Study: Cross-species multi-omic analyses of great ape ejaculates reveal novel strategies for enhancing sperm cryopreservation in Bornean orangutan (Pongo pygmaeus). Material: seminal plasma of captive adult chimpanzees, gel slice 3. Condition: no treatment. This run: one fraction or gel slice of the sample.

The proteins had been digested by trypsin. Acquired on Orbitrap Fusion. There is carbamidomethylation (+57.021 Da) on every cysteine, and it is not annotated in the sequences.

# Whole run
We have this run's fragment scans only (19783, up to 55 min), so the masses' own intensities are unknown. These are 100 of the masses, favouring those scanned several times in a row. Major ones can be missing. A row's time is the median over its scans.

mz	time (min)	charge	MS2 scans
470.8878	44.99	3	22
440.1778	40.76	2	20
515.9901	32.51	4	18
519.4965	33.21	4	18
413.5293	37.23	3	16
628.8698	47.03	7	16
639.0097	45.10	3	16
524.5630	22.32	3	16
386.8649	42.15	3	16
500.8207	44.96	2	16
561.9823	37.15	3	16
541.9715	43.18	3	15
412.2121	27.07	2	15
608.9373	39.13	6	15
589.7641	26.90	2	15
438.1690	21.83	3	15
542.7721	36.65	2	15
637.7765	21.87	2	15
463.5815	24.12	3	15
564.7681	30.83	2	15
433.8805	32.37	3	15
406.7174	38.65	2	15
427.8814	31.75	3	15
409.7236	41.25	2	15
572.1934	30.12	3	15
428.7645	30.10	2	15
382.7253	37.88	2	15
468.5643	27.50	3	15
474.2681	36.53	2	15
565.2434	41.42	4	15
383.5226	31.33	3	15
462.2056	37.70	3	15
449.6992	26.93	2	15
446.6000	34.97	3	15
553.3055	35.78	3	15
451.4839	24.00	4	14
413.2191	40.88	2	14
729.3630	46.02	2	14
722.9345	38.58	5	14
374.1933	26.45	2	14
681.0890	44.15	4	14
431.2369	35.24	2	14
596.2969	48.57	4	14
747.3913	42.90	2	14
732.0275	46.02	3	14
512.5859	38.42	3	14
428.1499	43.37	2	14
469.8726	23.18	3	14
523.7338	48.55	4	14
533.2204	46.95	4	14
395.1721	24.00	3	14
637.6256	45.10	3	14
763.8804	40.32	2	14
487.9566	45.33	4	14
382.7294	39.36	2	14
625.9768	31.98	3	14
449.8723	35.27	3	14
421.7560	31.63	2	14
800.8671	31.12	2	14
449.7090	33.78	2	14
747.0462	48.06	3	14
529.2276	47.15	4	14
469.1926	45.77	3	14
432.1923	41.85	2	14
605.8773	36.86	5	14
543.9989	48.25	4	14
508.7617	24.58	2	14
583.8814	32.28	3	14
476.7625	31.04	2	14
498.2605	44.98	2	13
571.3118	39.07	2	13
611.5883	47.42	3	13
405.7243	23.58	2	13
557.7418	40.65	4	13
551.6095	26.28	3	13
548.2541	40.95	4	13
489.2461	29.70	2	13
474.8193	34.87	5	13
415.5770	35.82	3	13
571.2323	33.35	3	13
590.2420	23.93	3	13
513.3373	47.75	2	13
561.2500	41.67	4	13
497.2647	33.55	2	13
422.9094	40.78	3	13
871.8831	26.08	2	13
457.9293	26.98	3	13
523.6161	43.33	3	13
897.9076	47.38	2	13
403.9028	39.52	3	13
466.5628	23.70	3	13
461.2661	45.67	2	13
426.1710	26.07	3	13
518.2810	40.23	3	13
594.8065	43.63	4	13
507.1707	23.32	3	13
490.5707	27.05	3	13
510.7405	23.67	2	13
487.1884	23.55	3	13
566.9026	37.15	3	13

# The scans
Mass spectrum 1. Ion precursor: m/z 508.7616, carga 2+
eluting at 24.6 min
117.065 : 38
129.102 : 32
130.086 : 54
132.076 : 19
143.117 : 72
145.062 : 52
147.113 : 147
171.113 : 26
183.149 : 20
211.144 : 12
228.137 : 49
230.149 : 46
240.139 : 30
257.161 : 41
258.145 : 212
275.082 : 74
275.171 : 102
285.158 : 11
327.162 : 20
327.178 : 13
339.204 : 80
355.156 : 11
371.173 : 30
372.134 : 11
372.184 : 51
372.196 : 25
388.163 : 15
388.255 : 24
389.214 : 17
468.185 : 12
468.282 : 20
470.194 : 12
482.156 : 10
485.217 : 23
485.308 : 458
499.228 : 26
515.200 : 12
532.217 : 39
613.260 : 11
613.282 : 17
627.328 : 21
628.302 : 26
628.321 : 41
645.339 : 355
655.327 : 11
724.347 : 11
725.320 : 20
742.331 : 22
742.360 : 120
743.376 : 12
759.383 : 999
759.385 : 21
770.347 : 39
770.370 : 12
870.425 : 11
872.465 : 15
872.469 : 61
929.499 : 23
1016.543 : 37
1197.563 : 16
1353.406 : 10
Explained peaks: 147.113 y(1) +K, 275.171 y(2) +Q, 388.255 y(3) +I, 485.308 y(4) +P, 645.339 y(5) +C, 759.383 y(6) +N, 872.465 y(7) +I, 145.062 b(2) +SG, 258.145 b(3) +I, 372.184 b(4) +N, 532.217 b(5) +C, 742.360 b(7) +PI, 129.102 y(1)-H2O, 130.086 y(1)-NH3, 257.161 y(2)-H2O, 468.282 y(4)-NH3, 355.156 b(4)-NH3, 724.347 b(7)-H2O, 725.320 b(7)-NH3, 117.065 a(2), 230.149 a(3), 143.117 int GI-CO, 171.113 int GI, 183.149 int PI-CO, 211.144 int PI, 275.082 int NC, 285.158 int GIN, 339.204 int PIQ, 371.173 int CPI, 372.134 int NCP, 388.163 int INC, 485.217 int INCP
Assignment: SGINCPIQK
Reliability: almost certain
Competing matches: none

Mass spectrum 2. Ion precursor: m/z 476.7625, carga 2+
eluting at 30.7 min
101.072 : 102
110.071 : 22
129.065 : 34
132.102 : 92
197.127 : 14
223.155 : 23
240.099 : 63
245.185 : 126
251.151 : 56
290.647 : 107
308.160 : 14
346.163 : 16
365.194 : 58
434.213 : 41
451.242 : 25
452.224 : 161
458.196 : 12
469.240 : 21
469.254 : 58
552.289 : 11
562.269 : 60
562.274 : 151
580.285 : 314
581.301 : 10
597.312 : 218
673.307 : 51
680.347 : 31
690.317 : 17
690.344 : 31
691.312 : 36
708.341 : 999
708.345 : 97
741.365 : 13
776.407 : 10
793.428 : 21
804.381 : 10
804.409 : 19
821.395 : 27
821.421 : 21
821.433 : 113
Explained peaks: 132.102 y(1) +L, 245.185 y(2) +L, 251.151 b(2) +HL, 365.194 b(4) +GG, 452.224 b(5) +S, 580.285 b(6) +Q, 290.647 b(6) 2+, 708.341 b(7) +Q, 821.421 b(8) +L, 434.213 b(5)-H2O, 562.274 b(6)-H2O, 690.344 b(7)-H2O, 691.312 b(7)-NH3, 346.163 b(7)-NH3 2+, 804.409 b(8)-NH3, 223.155 a(2), 552.289 a(6), 680.347 a(7), 793.428 a(8), 101.072 immonium Q, 110.071 immonium H
Assignment: HLGGSQQLL
Reliability: almost certain
Competing matches: none

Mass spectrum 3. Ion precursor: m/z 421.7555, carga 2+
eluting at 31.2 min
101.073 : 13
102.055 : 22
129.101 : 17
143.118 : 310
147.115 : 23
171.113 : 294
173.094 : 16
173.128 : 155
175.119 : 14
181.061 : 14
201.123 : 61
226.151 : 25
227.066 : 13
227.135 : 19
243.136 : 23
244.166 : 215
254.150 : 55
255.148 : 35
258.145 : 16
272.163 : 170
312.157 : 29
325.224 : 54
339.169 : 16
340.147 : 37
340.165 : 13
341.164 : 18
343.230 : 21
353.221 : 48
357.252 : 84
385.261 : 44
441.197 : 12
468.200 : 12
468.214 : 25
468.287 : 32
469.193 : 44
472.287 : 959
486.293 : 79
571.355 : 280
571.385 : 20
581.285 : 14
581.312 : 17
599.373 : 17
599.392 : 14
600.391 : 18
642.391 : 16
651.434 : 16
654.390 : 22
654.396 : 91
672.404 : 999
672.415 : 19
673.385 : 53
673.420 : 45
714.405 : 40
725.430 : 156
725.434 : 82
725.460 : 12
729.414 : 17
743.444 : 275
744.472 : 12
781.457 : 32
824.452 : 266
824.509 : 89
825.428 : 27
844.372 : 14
Explained peaks: 175.119 y(1) +R, 385.261 y(3) +LP, 472.287 y(4) +S, 672.404 y(6) +TV, 743.444 y(7) +A, 171.113 b(2) +VA, 272.163 b(3) +T, 571.355 b(6) +VSL, 255.148 y(2)-NH3, 654.396 y(6)-H2O, 725.430 y(7)-H2O, 254.150 b(3)-H2O, 353.221 b(4)-H2O, 143.118 a(2), 244.166 a(3), 173.094 int AT, 173.128 int TV-CO, 201.123 int TV
Assignment: VATVSLPR
Reliability: almost certain
Competing matches: none

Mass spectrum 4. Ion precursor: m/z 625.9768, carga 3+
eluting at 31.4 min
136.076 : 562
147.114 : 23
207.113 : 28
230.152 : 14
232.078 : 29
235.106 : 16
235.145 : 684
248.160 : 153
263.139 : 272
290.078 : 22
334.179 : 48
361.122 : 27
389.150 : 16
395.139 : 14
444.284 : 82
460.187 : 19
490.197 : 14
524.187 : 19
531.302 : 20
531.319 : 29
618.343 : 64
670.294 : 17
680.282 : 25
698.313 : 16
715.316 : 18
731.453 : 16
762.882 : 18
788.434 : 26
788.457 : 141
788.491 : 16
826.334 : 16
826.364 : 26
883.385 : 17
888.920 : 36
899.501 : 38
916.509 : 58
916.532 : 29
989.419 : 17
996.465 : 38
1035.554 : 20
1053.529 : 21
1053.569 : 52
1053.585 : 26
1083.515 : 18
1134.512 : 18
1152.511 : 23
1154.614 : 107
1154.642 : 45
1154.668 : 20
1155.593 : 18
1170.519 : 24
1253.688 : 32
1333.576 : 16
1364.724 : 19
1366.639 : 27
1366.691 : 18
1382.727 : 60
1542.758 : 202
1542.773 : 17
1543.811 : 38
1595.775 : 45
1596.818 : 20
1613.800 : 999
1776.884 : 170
Explained peaks: 147.114 y(1) +K, 248.160 y(2) +T, 444.284 y(4) +PV, 531.319 y(5) +S, 618.343 y(6) +S, 788.457 y(8) +GL, 916.509 y(9) +Q, 1053.569 y(10) +H, 1154.614 y(11) +T, 1253.688 y(12) +V, 1382.727 y(13) +E, 1542.758 y(14) +C, 1613.800 y(15) +A, 1776.884 y(16) +Y, 888.920 y(16) 2+, 263.139 b(2) +VY, 334.179 b(3) +A, 230.152 y(2)-H2O, 899.501 y(9)-NH3, 1035.554 y(10)-H2O, 1364.724 y(13)-H2O, 762.882 y(14)-H2O 2+, 1595.775 y(15)-H2O, 235.145 a(2), 207.113 int YA-CO, 235.106 int YA, 389.150 int CEV, 395.139 int YAC, 460.187 int ACEV, 490.197 int CEVT, 136.076 immonium Y
Assignment: VYACEVTHQGLSSPVTK
Reliability: almost certain
Competing matches: none

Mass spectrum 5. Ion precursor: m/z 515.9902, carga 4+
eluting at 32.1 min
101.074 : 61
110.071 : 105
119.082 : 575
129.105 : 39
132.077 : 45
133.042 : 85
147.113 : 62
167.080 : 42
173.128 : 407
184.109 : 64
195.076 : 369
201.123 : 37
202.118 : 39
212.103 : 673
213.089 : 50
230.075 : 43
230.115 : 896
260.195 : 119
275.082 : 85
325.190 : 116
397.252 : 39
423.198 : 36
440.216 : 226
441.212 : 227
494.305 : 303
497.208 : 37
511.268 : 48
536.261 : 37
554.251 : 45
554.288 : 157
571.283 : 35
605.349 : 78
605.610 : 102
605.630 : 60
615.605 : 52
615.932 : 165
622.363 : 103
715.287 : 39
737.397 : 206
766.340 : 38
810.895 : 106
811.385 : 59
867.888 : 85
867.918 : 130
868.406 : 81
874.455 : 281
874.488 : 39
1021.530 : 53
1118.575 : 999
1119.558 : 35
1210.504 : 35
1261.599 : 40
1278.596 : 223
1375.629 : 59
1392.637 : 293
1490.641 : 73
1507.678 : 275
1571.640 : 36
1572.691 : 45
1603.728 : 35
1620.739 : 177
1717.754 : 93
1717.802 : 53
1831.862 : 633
Explained peaks: 147.113 y(1) +K, 260.195 y(2) +L, 397.252 y(3) +H, 494.305 y(4) +P, 622.363 y(5) +Q, 737.397 y(6) +D, 874.455 y(7) +H, 1021.530 y(8) +F, 511.268 y(8) 2+, 1118.575 y(9) +P, 1278.596 y(10) +C, 1392.637 y(11) +N, 1507.678 y(12) +D, 1620.739 y(13) +L, 810.895 y(13) 2+, 867.918 y(14) 2+ +N, 1831.862 y(15) +P, 230.115 b(2) +TQ, 441.212 b(4) +PN, 554.288 b(5) +L, 605.349 y(5)-NH3, 1261.599 y(10)-NH3, 1375.629 y(11)-NH3, 1490.641 y(12)-NH3, 1603.728 y(13)-NH3, 1717.754 y(14)-NH3, 212.103 b(2)-H2O, 213.089 b(2)-NH3, 423.198 b(4)-H2O, 766.340 b(7)-NH3, 202.118 a(2), 275.082 int NC, 325.190 int PNL, 440.216 int PNLD, 110.071 immonium H, 133.042 immonium C(cam)
Assignment: TQPNLDNCPFHDQPHLK
Reliability: almost certain
Competing matches: none

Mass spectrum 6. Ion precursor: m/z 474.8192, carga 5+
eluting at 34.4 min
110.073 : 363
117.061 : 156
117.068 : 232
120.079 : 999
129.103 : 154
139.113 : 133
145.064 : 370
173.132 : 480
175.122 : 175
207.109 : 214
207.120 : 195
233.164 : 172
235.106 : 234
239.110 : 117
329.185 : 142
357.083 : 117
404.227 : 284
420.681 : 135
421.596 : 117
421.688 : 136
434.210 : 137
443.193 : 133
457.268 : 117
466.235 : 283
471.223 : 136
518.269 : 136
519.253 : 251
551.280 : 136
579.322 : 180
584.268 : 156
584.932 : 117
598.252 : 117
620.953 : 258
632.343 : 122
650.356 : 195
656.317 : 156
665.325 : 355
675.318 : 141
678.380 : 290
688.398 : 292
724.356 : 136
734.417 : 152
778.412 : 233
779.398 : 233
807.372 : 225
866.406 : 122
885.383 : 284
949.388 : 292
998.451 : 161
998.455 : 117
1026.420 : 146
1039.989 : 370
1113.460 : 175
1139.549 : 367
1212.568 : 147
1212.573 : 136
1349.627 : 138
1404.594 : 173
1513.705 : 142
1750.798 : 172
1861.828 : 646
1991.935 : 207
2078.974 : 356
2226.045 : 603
Explained peaks: 175.122 y(1) +R, 404.227 y(3) +QT, 519.253 y(4) +D, 656.317 y(5) +H, 885.383 y(7) +ND, 443.193 y(7) 2+, 1212.568 y(10) +VDI, 1349.627 y(11) +H, 675.318 y(11) 2+, 807.372 y(13) 2+ +TY, 1750.798 y(14) +H, 584.268 y(14) 3+, 1991.935 y(16) +IQ, 2078.974 y(17) +S, 1039.989 y(17) 2+, 2226.045 y(18) +F, 1861.828 y(15)-NH3, 117.068 a(2), 471.223 p-H2O 5+, 329.185 int SIQ, 110.073 immonium H, 120.079 immonium F
Assignment: GSFSIQHTYHVDINDHDQTR
Reliability: almost certain
Competing matches: none

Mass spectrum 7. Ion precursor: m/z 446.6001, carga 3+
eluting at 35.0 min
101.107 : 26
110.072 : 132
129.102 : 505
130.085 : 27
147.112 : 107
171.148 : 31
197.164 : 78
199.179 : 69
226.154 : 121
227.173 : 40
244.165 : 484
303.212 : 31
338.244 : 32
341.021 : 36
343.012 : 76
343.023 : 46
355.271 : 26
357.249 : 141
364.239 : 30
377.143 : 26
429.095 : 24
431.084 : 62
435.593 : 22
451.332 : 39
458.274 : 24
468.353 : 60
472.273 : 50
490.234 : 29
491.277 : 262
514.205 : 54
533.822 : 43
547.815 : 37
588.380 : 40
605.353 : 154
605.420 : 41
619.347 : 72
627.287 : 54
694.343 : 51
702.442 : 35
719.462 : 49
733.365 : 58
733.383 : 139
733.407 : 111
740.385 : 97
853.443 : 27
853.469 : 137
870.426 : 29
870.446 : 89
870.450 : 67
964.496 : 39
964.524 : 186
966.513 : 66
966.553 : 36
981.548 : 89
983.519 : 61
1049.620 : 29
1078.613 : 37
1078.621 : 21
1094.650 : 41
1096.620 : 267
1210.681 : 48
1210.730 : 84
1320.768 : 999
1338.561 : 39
Explained peaks: 147.112 y(1) +K, 244.165 y(2) +P, 357.249 y(3) +I, 472.273 y(4) +D, 619.347 y(5) +F, 733.383 y(6) +N, 870.446 y(7) +H, 983.519 y(8) +I, 1096.620 y(9) +I, 605.353 y(10) 2+ +I, 355.271 b(3) +KII, 468.353 b(4) +I, 605.420 b(5) +H, 303.212 b(5) 2+, 719.462 b(6) +N, 981.548 b(8) +FD, 491.277 b(8) 2+, 1094.650 b(9) +I, 547.815 b(9) 2+, 129.102 y(1)-H2O, 130.085 y(1)-NH3, 226.154 y(2)-H2O, 966.513 y(8)-NH3, 1078.613 y(9)-H2O, 338.244 b(3)-NH3, 451.332 b(4)-NH3, 588.380 b(5)-NH3, 702.442 b(6)-NH3, 964.524 b(8)-NH3, 101.107 a(1), 377.143 int NFD, 514.205 int HNFD, 110.072 immonium H
Assignment: KIIIHNFDIPK
Reliability: almost certain
Competing matches: none

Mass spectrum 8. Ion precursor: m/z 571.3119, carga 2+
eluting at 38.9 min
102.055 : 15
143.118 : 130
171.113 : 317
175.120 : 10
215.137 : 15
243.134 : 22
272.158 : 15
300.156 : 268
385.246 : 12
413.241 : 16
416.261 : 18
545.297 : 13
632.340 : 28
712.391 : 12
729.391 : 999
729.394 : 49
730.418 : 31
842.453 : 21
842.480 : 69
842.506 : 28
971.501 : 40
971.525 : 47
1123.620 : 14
Explained peaks: 175.120 y(1) +R, 416.261 y(3) +IQ, 545.297 y(4) +E, 632.340 y(5) +S, 729.391 y(6) +P, 842.480 y(7) +L, 971.525 y(8) +E, 171.113 b(2) +GL, 300.156 b(3) +E, 413.241 b(4) +L, 143.118 a(2), 272.158 a(3), 385.246 a(4), 243.134 int LE, 102.055 immonium E
Assignment: GLELPSEIQR
Reliability: almost certain
Competing matches: none

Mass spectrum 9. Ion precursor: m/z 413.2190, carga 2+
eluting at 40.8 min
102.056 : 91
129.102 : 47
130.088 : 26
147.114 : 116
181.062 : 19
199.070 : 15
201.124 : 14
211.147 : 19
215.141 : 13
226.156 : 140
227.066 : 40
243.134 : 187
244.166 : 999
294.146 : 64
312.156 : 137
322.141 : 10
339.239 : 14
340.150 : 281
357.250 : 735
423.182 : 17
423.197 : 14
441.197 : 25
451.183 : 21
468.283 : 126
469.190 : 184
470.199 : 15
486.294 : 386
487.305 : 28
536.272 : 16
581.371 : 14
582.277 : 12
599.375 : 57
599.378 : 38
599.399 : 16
Explained peaks: 147.114 y(1) +K, 244.166 y(2) +P, 357.250 y(3) +L, 486.294 y(4) +E, 599.378 y(5) +L, 227.066 b(2) +[-17.0265]-QD, 340.150 b(3) +L, 469.190 b(4) +E, 582.277 b(5) +L, 129.102 y(1)-H2O, 130.088 y(1)-NH3, 226.156 y(2)-H2O, 339.239 y(3)-H2O, 468.283 y(4)-H2O, 581.371 y(5)-H2O, 322.141 b(3)-H2O, 451.183 b(4)-H2O, 199.070 a(2), 312.156 a(3), 441.197 a(4), 243.134 int LE, 102.056 immonium E
Assignment: [-17.0265]-QDLELPK
Reliability: almost certain
Competing matches: none

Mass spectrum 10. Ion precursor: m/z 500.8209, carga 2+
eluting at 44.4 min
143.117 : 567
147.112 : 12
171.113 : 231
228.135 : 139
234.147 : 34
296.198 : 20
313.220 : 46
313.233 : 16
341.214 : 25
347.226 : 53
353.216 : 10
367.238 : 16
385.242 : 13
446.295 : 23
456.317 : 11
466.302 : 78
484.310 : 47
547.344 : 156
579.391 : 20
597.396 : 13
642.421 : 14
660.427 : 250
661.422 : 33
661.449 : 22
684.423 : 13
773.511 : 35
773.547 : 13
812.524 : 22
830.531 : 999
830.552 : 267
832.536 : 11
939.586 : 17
Explained peaks: 147.112 y(1) +K, 234.147 y(2) +S, 347.226 y(3) +I, 446.295 y(4) +V, 547.344 y(5) +T, 660.427 y(6) +L, 773.511 y(7) +L, 830.531 y(8) +G, 171.113 b(2) +AV, 228.135 b(3) +G, 341.214 b(4) +L, 642.421 y(6)-H2O, 812.524 y(8)-H2O, 143.117 a(2), 313.220 a(4), 385.242 int GLLT
Assignment: AVGLLTVISK
Reliability: almost certain
Competing matches: none

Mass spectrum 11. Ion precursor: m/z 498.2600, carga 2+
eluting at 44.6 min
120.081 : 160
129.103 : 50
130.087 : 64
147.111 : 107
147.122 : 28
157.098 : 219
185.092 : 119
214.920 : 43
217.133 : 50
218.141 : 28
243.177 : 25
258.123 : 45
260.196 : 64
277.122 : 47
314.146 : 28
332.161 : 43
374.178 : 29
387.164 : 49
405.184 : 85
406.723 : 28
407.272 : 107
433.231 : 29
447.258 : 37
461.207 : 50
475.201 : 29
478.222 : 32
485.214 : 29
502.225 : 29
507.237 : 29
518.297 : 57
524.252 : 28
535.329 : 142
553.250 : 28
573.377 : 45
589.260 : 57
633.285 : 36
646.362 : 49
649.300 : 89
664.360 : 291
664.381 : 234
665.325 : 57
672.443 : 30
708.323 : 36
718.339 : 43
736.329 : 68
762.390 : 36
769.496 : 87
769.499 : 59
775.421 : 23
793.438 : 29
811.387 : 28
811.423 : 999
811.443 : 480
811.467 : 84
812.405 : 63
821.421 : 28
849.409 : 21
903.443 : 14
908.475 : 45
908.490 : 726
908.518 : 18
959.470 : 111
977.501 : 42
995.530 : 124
Explained peaks: 147.111 y(1) +K, 260.196 y(2) +L, 407.272 y(3) +F, 535.329 y(4) +Q, 664.360 y(5) +E, 811.443 y(6) +F, 908.490 y(7) +P, 185.092 b(2) +SP, 332.161 b(3) +F, 461.207 b(4) +E, 589.260 b(5) +Q, 736.329 b(6) +F, 849.409 b(7) +L, 129.103 y(1)-H2O, 130.087 y(1)-NH3, 518.297 y(4)-NH3, 646.362 y(5)-H2O, 793.438 y(6)-H2O, 314.146 b(3)-H2O, 157.098 a(2), 821.421 a(7), 649.300 int PFEQF, 120.081 immonium F
Assignment: SPFEQFLK
Reliability: almost certain
Competing matches: none

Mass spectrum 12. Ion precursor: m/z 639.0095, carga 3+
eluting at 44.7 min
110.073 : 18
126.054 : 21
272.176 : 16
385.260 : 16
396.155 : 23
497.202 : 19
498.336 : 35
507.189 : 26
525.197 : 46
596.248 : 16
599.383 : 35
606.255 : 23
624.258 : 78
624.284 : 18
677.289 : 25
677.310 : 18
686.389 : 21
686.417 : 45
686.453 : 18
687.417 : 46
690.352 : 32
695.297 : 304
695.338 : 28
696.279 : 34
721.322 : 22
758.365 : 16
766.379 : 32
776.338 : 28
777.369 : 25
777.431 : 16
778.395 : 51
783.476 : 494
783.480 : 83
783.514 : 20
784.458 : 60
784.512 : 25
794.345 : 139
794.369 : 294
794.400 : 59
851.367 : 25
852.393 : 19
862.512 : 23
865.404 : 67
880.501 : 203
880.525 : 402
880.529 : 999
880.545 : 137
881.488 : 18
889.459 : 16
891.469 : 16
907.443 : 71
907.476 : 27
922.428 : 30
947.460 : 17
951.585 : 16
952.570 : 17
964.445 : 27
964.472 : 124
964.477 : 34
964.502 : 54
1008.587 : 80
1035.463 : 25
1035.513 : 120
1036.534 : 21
Explained peaks: 272.176 y(2) +PR, 385.260 y(3) +L, 498.336 y(4) +I, 599.383 y(5) +T, 686.417 y(6) +S, 783.476 y(7) +P, 880.525 y(8) +P, 1008.587 y(10) +GA, 396.155 b(3) +EEH, 525.197 b(4) +E, 624.258 b(5) +V, 695.297 b(6) +A, 794.369 b(7) +V, 907.443 b(8) +L, 964.472 b(9) +G, 1035.513 b(10) +A, 862.512 y(8)-H2O, 687.417 y(14)-NH3 2+, 507.189 b(4)-H2O, 606.255 b(5)-H2O, 677.289 b(6)-H2O, 497.202 a(4), 766.379 a(7), 110.073 immonium H
Assignment: EEHEVAVLGAPPSTILPR
Reliability: almost certain
Competing matches: none

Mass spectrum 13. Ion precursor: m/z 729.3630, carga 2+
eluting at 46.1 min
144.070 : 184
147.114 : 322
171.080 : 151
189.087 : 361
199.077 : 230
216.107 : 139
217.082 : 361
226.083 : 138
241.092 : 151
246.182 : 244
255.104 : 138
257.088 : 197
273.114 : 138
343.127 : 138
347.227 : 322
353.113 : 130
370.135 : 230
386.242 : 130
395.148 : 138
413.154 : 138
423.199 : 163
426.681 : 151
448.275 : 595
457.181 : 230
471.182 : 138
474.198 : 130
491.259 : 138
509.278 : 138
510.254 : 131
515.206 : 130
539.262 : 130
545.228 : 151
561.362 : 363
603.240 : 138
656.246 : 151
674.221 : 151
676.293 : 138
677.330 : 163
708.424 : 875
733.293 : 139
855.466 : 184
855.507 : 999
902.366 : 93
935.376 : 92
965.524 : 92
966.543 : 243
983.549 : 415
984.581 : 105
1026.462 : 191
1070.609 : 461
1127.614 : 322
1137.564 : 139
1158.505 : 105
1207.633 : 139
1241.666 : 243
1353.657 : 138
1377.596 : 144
Explained peaks: 147.114 y(1) +K, 246.182 y(2) +V, 347.227 y(3) +T, 448.275 y(4) +T, 561.362 y(5) +I, 708.424 y(6) +F, 855.507 y(7) +F, 983.549 y(8) +Q, 1070.609 y(9) +S, 1127.614 y(10) +G, 1241.666 y(11) +N, 217.082 b(2) +DT, 603.240 b(6), 966.543 y(8)-NH3, 370.135 b(4)-H2O, 733.293 b(7)-NH3, 189.087 a(2), 509.278 int FFIT
Assignment: DTNGSQFFITTVK
Reliability: almost certain
Competing matches: none

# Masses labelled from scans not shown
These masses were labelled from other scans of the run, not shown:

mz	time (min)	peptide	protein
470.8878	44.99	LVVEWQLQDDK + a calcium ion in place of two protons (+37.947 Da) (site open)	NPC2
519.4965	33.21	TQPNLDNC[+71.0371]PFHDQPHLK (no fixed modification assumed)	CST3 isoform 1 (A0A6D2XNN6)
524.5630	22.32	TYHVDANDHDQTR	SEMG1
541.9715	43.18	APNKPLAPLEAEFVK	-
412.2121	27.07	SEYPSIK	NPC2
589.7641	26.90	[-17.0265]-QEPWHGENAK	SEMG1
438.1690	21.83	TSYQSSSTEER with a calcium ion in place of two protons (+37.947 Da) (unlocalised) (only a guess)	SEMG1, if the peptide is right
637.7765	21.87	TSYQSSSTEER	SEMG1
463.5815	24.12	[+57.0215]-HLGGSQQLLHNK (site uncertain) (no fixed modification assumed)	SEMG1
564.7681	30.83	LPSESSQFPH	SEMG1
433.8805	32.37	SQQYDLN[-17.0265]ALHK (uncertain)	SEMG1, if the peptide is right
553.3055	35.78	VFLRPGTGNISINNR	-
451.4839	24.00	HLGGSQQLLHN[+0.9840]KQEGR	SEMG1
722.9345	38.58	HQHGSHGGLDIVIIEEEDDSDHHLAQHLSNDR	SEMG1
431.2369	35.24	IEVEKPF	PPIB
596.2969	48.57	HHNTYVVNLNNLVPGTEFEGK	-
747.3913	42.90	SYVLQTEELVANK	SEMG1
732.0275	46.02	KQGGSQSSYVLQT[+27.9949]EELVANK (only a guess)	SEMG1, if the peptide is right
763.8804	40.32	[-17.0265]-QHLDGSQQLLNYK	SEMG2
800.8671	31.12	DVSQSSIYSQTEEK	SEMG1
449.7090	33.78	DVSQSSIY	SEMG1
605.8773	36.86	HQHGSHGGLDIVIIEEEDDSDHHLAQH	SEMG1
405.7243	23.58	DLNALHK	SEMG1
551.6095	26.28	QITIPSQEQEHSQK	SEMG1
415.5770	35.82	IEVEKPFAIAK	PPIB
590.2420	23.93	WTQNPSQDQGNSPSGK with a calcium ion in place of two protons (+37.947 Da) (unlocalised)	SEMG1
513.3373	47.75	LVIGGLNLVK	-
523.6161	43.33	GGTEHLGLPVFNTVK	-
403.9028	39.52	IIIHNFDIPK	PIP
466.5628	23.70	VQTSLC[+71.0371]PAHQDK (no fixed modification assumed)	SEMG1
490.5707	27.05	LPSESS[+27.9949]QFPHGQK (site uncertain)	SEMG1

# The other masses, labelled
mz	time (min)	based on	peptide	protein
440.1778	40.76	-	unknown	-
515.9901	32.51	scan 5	TQPNLDNCPFHDQPHLK	CST3 isoform 1 (A0A6D2XNN6)
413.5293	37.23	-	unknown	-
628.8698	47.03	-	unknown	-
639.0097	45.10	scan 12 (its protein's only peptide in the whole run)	EEHEVAVLGAPPSTILPR	IFITM1 (rests on one peptide)
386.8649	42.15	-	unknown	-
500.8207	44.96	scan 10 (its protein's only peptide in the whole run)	AVGLLTVISK	PSCA (rests on one peptide)
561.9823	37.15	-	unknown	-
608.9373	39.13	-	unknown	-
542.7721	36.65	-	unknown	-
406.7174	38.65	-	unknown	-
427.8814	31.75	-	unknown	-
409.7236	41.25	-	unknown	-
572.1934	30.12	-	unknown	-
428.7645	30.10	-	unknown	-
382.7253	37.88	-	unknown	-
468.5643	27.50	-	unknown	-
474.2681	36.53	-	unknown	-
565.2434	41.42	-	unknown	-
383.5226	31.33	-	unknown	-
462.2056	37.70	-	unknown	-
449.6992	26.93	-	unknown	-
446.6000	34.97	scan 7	KIIIHNFDIPK	PIP
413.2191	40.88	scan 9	[-17.0265]-QDLELPK	PAEP isoform 2 (A0A2J8NA51)
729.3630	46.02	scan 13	DTNGSQFFITTVK	PPIB
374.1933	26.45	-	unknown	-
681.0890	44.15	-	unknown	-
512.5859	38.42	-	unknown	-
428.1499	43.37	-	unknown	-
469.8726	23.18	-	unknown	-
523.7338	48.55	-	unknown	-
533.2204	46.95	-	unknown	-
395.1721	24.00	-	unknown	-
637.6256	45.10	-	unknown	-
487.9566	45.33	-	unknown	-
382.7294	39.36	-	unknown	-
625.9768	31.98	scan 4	VYACEVTHQGLSSPVTK	IGKC isoform 1 (A0A6D2XAM7)
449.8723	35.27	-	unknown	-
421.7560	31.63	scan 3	VATVSLPR	Trypsin (P00761) of Sus scrofa, a contaminant
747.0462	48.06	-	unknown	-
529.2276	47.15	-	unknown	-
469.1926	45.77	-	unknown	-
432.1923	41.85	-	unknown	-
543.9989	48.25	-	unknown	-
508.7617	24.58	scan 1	SGINCPIQK	NPC2
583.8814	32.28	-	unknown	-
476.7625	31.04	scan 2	HLGGSQQLL	SEMG1
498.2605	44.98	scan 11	SPFEQFLK	FAM3D
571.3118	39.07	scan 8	GLELPSEIQR	FAM3B isoform 5 (A0A2J8M821)
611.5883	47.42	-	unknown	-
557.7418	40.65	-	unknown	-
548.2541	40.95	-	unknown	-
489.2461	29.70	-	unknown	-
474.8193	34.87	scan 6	GSFSIQHTYHVDINDHDQTR	SEMG2
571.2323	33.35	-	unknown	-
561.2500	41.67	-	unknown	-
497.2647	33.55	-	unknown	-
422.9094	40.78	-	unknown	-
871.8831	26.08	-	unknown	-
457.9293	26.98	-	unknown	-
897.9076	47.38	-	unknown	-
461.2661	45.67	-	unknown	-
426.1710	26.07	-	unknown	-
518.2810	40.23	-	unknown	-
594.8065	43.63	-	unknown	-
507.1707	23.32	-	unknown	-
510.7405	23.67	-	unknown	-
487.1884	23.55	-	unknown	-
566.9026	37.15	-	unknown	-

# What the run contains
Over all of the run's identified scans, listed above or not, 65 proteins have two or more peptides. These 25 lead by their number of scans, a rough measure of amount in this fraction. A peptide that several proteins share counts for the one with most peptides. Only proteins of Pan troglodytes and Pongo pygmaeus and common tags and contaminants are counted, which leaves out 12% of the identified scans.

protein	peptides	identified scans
Semenogelin I isoform a preproprotein (SEMG1, A4K2P2)	90	3362
Peptidyl-prolyl cis-trans isomerase (PPIB, A0A6D2WXC6)	14	186
NPC intracellular cholesterol transporter 2 (NPC2, P61917)	8	142
Trypsin (P00761, Sus scrofa), a common contaminant	7	139
CST3 isoform 1 (CK820_G0035224, A0A6D2XNN6)	8	111
Prolactin-inducible protein homolog (PIP, P60989)	5	91
PAEP isoform 2 (CK820_G0012048, A0A2J8NA51)	6	86
Semenogelin-2 (SEMG2, Q5U7N4)	12	82
Fibronectin (FN1, A0A6D2WFV4)	13	73
IGKC isoform 1 (CK820_G0051444, A0A6D2XAM7)	4	70
Glutathione S-transferase (CK820_G0043735, A0A6D2X6L8)	8	58
Pentraxin family member (APCS, A0A6D2XZ22)	7	52
CRISP1 isoform 2 (CRISP1, A0A6D2X370)	6	51
Phosphoglycerate mutase (PGAM2, A0A2I3RNH5)	11	50
L-lactate dehydrogenase (CK820_G0005636, A0A2J8P4T8)	7	47
Carbonic anhydrase (CA4, H2R2R2)	6	44
Lipocalin 2 (LCN2, A0A2I3S0N6)	6	42
Secretory leukocyte peptidase inhibitor (SLPI, A4K2P4)	6	39
Albumin (ALB, H2RBT1)	5	39
Glutathione peroxidase 3 (GPX3, Q5RFG3, Pongo pygmaeus)	7	36
Protein-glutamine gamma-glutamyltransferase 4 (TGM4, Q3I1X6)	5	35
Clusterin (CLU, A0A6D2WXD2)	7	34
FAM3B isoform 5 (CK820_G0022842, A0A2J8M821)	4	28
Metalloproteinase inhibitor 1 (TIMP1, A0A2I3SWW3)	5	26
Immunoglobulin lambda constant 3 (Kern-Oz+ marker) (IGLC3, A0A2I3RQA9)	4	25